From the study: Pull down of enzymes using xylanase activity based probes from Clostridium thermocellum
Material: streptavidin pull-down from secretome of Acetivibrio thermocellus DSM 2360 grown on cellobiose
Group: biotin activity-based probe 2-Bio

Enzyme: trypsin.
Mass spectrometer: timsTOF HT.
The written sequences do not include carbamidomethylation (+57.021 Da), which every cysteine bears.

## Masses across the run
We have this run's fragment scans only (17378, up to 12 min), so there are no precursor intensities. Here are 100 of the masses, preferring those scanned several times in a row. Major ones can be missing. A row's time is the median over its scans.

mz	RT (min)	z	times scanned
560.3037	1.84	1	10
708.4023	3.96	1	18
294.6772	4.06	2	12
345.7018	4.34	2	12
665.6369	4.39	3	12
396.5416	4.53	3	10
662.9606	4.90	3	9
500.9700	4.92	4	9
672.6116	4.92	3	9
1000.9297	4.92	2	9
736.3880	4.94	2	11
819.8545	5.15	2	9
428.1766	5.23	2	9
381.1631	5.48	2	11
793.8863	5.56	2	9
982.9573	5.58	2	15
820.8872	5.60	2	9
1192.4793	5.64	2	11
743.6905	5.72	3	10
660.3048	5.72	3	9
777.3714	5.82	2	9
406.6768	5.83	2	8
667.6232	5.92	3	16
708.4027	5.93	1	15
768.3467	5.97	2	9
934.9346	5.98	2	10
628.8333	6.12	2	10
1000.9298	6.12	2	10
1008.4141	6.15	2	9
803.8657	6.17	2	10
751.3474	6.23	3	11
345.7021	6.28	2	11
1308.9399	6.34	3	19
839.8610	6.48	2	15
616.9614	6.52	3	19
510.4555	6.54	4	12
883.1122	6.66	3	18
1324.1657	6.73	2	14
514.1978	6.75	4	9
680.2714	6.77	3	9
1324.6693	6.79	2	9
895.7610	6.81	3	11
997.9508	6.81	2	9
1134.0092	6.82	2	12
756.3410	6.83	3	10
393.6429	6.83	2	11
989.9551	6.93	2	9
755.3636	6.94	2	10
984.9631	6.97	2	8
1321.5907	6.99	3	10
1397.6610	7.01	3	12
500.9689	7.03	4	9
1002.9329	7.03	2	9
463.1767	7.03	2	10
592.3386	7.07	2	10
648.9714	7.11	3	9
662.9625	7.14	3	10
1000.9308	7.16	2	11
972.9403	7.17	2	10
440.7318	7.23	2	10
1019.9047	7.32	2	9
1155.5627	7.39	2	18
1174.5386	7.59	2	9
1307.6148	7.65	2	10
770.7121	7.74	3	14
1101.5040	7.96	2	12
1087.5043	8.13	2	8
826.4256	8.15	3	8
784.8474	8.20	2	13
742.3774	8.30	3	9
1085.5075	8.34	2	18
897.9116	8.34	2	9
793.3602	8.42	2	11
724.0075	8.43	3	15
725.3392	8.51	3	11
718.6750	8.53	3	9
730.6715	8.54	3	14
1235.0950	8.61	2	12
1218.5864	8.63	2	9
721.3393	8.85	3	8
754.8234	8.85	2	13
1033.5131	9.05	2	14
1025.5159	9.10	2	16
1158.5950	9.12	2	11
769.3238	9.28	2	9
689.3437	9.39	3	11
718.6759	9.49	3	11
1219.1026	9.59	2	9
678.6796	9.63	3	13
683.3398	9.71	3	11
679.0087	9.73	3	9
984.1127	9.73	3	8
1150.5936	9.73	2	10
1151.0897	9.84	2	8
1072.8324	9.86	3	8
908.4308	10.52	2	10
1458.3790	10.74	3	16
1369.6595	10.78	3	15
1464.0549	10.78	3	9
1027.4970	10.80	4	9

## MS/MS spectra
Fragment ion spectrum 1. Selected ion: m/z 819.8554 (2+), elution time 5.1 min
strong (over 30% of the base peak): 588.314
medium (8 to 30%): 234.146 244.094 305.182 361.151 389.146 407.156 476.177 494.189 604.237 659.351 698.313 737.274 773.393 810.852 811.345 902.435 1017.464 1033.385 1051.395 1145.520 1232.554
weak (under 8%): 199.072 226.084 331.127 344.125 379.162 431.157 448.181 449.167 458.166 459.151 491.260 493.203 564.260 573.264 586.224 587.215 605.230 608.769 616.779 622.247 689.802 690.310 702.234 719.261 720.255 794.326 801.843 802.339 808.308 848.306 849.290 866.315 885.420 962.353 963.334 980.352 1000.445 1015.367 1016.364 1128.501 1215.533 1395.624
Fragment ions: 234.146 y2, 305.182 y3, 491.260 y4, 588.314 y5, 659.351 y6, 773.393 y7, 902.435 y8, 1017.464 y9, 1145.520 y10, 573.264 y10++, 1232.554 y11, 616.779 y11++, 1395.624 y12, 698.313 y12++, 244.094 b2, 407.156 b3, 494.189 b4, 622.247 b5, 737.274 b6, 866.315 b7, 980.352 b8, 1051.395 b9, 1000.445 y9-NH3, 1128.501 y10-NH3, 564.260 y10-H2O++, 1215.533 y11-NH3, 689.802 y12-NH3++, 226.084 b2-H2O, 389.146 b3-H2O, 476.177 b4-H2O, 604.237 b5-H2O, 719.261 b6-H2O, 848.306 b7-H2O, 849.290 b7-NH3, 962.353 b8-H2O, 963.334 b8-NH3, 1033.385 b9-H2O, 379.162 a3, 810.852 prec-H2O++, 811.345 prec-NH3++, 331.127 internal SQD, 493.203 internal NYSQ, 690.310 y12-NH3++ isotope
Potential peptides:
1. ENYSQDENAPWASK, probability 99%
Source protein: Beta-xylanase (Cthe_1838, A3DGI0)

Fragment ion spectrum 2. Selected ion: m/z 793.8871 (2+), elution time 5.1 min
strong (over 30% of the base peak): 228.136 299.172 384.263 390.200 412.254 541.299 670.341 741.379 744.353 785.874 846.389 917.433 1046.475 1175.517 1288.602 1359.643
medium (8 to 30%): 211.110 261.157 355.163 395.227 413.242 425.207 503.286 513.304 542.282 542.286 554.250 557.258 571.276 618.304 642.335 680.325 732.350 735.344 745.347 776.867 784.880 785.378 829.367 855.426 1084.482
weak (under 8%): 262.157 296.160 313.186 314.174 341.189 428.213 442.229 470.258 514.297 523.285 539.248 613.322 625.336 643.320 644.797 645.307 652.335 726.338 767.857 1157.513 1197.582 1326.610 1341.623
Fragment ions: 261.157 y2, 390.200 y3, 503.286 y4, 618.304 y5, 732.350 y6, 846.389 y7, 917.433 y8, 1046.475 y9, 1175.517 y10, 1288.602 y11, 644.797 y11++, 1359.643 y12, 680.325 y12++, 744.353 y13++, 228.136 b2, 299.172 b3, 412.254 b4, 541.299 b5, 670.341 b6, 741.379 b7, 855.426 b8, 1084.482 b10, 1197.582 b11, 1326.610 b12, 829.367 y7-NH3, 1157.513 y10-H2O, 1341.623 y12-H2O, 735.344 y13-H2O++, 211.110 b2-NH3, 395.227 b4-NH3, 523.285 b5-H2O, 652.335 b6-H2O, 384.263 a4, 513.304 a5, 784.880 prec-H2O++, 785.378 prec-NH3++, 296.160 internal ALE-H2O, 313.186 internal QAL, 314.174 internal ALE, 442.229 internal QALE, 785.874 prec-NH3++ isotope
Potential peptides:
1. VQALEEANNDLENK, probability 99%
Source protein: Keratin, type I cytoskeletal 9 (KRT9, P35527, Homo sapiens) (or a close relative), a common contaminant

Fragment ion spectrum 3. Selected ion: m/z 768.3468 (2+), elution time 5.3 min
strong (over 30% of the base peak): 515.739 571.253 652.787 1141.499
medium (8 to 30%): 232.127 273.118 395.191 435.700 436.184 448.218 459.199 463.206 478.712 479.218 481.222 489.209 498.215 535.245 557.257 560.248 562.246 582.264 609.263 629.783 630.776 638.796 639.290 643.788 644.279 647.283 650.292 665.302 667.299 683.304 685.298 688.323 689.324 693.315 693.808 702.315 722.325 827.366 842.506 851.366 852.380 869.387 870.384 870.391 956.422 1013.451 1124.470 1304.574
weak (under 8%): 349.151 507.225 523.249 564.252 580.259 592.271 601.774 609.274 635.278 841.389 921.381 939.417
Fragment ions: 232.127 y3, 395.191 y4, 523.249 y5, 667.299 y7, 481.222 b5, 582.264 b6, 683.304 b7, 869.387 b8, 956.422 b9, 478.712 b9++, 1013.451 b10, 507.225 b10++, 1141.499 b11, 571.253 b11++, 1304.574 b12, 652.787 b12++, 702.315 b13++, 463.206 b5-H2O, 564.252 b6-H2O, 665.302 b7-H2O, 851.366 b8-H2O, 852.380 b8-NH3, 498.215 b10-H2O++, 1124.470 b11-NH3, 562.246 b11-H2O++, 643.788 b12-H2O++, 644.279 b12-NH3++, 693.315 b13-H2O++, 693.808 b13-NH3++, 722.325 b14-NH3++, 841.389 a8, 273.118 internal SGQ, 349.151 internal GQY, 436.184 internal SGQY, 448.218 internal GQYV, 459.199 internal WSGQ
Potential peptides:
1. NAHSATTWSGQYVGG, probability 99%
Source protein: Streptavidin (P22629, Streptomyces avidinii), a common contaminant

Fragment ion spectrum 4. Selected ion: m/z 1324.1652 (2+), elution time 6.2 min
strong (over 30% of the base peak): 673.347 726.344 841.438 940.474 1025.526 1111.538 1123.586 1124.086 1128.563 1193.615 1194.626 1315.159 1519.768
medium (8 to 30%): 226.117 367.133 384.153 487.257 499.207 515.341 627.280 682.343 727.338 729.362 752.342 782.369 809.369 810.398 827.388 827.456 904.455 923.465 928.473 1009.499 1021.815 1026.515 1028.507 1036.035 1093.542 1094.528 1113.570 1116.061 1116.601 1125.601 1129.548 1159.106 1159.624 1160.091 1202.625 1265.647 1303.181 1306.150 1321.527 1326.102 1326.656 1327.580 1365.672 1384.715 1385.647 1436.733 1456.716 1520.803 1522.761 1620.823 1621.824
Fragment ions: 673.347 y6, 841.438 y8, 928.473 y9, 1025.526 y10, 1193.615 y12, 1519.768 y16, 1620.823 y17, 1123.586 y23++, 1159.106 y24++, 1202.625 y25++, 499.207 b6, 627.280 b7, 726.344 b8, 827.388 b9, 940.474 b10, 1128.563 b12, 487.257 y4-H2O, 384.153 b5-H2O, 809.369 b9-H2O, 1009.499 b11-H2O, 1111.538 b12-NH3, 1365.672 b15-H2O, 1315.159 prec-H2O++, 226.117 internal PQ
Potential peptides:
1. DGASAPQVTLSTPSAAPAPSPAPAQETK, probability 99%
Source protein: Biotin/lipoyl attachment domain-containing protein (Cthe_0700, A3DDA6)

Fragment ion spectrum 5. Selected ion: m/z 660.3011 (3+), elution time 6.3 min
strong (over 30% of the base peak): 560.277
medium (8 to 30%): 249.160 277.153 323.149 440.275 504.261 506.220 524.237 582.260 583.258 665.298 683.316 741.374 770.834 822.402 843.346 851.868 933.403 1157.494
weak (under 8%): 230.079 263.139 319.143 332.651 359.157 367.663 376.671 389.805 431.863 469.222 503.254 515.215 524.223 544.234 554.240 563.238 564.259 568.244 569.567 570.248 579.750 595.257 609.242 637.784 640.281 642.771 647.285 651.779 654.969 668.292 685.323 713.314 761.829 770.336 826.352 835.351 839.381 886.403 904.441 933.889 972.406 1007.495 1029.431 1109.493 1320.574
Fragment ions: 440.275 y3, 741.374 y5, 904.441 y6, 713.314 y10++, 770.336 y11++, 851.868 y12++, 568.244 y12+++, 933.403 y13++, 277.153 b2, 647.285 y9-NH3++, 761.829 y11-NH3++, 843.346 y12-NH3++, 249.160 a2, 770.834 y11++ isotope
Potential peptides:
1. LYYNDYNEYWDHKR, probability 90%
Source protein: Beta-xylanase (Cthe_0912, A3DDW7)

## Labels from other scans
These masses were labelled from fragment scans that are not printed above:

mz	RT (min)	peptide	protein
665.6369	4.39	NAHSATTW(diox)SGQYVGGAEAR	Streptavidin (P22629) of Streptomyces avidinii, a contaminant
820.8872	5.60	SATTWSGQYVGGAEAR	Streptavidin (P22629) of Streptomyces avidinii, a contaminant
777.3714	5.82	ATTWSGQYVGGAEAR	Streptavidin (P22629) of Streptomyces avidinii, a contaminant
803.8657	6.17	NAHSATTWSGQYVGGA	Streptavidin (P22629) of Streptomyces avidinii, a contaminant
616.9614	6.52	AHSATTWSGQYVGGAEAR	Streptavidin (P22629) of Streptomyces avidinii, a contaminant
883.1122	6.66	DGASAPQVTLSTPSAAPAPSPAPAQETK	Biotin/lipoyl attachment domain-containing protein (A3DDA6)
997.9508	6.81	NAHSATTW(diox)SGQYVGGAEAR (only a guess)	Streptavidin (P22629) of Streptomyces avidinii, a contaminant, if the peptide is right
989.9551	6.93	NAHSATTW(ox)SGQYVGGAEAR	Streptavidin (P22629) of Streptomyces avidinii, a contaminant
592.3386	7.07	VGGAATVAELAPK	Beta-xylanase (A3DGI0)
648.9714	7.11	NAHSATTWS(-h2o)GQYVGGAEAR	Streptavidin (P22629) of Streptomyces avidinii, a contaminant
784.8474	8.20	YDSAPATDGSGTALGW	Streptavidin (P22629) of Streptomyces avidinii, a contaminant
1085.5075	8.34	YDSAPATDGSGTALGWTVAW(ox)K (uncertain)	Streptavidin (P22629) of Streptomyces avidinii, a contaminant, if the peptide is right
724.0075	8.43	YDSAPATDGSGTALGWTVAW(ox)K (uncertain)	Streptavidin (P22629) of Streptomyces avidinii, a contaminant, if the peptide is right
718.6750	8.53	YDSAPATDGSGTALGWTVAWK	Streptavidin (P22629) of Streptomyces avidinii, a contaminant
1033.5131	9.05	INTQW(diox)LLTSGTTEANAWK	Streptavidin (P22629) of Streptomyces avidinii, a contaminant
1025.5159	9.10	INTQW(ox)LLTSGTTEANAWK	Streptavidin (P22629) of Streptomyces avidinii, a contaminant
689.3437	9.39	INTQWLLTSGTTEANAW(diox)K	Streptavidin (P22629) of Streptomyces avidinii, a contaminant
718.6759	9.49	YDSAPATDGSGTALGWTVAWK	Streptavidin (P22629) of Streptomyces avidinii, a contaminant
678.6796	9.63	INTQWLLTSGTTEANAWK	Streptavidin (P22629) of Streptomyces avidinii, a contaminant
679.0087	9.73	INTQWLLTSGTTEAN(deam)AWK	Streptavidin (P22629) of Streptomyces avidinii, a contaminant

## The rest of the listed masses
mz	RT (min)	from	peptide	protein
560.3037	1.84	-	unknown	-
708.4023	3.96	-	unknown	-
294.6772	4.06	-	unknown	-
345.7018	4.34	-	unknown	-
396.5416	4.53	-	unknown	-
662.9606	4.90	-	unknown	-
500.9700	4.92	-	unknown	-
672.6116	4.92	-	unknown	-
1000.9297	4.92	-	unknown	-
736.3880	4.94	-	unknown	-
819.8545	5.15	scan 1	ENYSQDENAPWASK	Beta-xylanase (A3DGI0)
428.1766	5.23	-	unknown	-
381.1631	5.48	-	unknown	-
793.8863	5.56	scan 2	VQALEEANNDLENK	KRT9 of Homo sapiens (or a close relative), a contaminant
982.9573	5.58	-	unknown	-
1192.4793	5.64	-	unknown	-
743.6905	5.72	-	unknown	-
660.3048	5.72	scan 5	LYYNDYNEYWDHKR	Beta-xylanase (A3DDW7)
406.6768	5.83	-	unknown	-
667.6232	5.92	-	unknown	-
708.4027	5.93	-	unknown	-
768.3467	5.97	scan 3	NAHSATTWSGQYVGG	Streptavidin (P22629) of Streptomyces avidinii, a contaminant
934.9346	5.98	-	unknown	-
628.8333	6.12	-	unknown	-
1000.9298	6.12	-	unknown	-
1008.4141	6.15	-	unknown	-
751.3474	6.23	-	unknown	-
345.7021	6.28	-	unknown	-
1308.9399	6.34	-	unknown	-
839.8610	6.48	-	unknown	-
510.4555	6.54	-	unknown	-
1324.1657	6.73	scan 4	DGASAPQVTLSTPSAAPAPSPAPAQETK	Biotin/lipoyl attachment domain-containing protein (A3DDA6)
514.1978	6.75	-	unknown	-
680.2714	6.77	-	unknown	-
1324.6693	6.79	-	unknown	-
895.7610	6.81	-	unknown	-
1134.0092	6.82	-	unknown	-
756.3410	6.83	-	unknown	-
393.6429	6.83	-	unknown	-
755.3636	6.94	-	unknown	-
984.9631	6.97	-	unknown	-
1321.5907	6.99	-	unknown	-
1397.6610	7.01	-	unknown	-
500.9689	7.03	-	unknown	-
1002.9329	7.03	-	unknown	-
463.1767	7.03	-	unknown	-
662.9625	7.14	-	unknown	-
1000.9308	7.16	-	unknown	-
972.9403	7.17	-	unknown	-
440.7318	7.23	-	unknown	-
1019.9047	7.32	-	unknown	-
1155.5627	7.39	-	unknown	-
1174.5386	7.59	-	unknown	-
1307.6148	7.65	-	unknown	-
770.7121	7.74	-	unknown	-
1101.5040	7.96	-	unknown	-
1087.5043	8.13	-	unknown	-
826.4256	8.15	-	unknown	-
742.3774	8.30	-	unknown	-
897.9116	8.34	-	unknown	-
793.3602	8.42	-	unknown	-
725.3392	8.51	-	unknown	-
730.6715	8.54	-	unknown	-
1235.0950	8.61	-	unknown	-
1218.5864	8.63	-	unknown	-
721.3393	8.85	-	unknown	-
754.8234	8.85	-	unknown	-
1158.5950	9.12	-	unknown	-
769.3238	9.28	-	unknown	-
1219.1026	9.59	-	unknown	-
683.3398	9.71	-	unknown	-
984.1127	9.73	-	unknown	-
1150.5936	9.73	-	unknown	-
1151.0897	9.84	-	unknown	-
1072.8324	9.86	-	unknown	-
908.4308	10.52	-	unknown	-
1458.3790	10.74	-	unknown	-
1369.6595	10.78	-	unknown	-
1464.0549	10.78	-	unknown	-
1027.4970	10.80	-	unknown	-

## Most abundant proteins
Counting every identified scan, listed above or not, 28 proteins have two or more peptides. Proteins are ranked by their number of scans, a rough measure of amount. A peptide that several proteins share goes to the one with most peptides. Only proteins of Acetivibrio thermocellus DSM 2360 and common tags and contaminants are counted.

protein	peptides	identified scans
Streptavidin (P22629, Streptomyces avidinii), a common contaminant	66	795
Beta-xylanase (Cthe_0912, A3DDW7)	56	234
Beta-xylanase (Cthe_1838, A3DGI0)	42	200
Endo-1,4-beta-xylanase Z (xynZ, P10478)	57	197
Keratin, type II cytoskeletal 1 (KRT1, P04264, Homo sapiens), a common contaminant	36	160
Trypsin (P00761, Sus scrofa), a common contaminant	23	160
Keratin, type I cytoskeletal 10 (KRT10, P13645, Homo sapiens), a common contaminant	30	125
Keratin, type I cytoskeletal 9 (KRT9, P35527, Homo sapiens), a common contaminant	29	114
Keratin, type II cytoskeletal 2 epidermal (KRT2, P35908, Homo sapiens), a common contaminant	31	80
Biotin/lipoyl attachment domain-containing protein (Cthe_0700, A3DDA6)	13	59
Periplasmic binding protein/LacI transcriptional regulator (Cthe_0393, A3DCF2)	15	47
Extracellular solute-binding protein family 1 (Cthe_1020, A3DE73)	18	45
Ig domain protein (Cthe_2348, A3DHX1)	9	18
Keratin, type I cytoskeletal 14 (KRT14, P02533, Homo sapiens), a common contaminant	8	14
Aldehyde-alcohol dehydrogenase (Cthe_0423, A3DCI2)	9	13
Lipoprotein (Cthe_1555, A3DFQ2)	9	13
Keratin, type II cytoskeletal 5 (KRT5, P13647, Homo sapiens), a common contaminant	10	12
Beta-xylanase (Cthe_2590, A3DIL1)	5	6
Copper amine oxidase-like domain-containing protein (Cthe_1912, A3DGQ2)	5	6
Iron-containing alcohol dehydrogenase (Cthe_0394, A3DCF3)	5	5
Flotillin-like protein FloA (floA, A3DDR3)	4	4
Alcohol dehydrogenase GroES domain protein (Cthe_0388, A3DCE7)	4	4
Carbohydrate-binding CenC domain protein (Cthe_2805, A3DJ75)	3	3
Phosphoenolpyruvate carboxykinase [GTP] (pckG, A3DJE3)	2	3
Hornerin (HRNR, Q86YZ3, Homo sapiens), a common contaminant	2	3
Glyceraldehyde-3-phosphate dehydrogenase (Cthe_0137, A3DBP9)	2	3
Endoglucanase C (celC, A3DJ77)	2	2
Alkyl hydroperoxide reductase C (Cthe_1965, A3DGV4)	2	2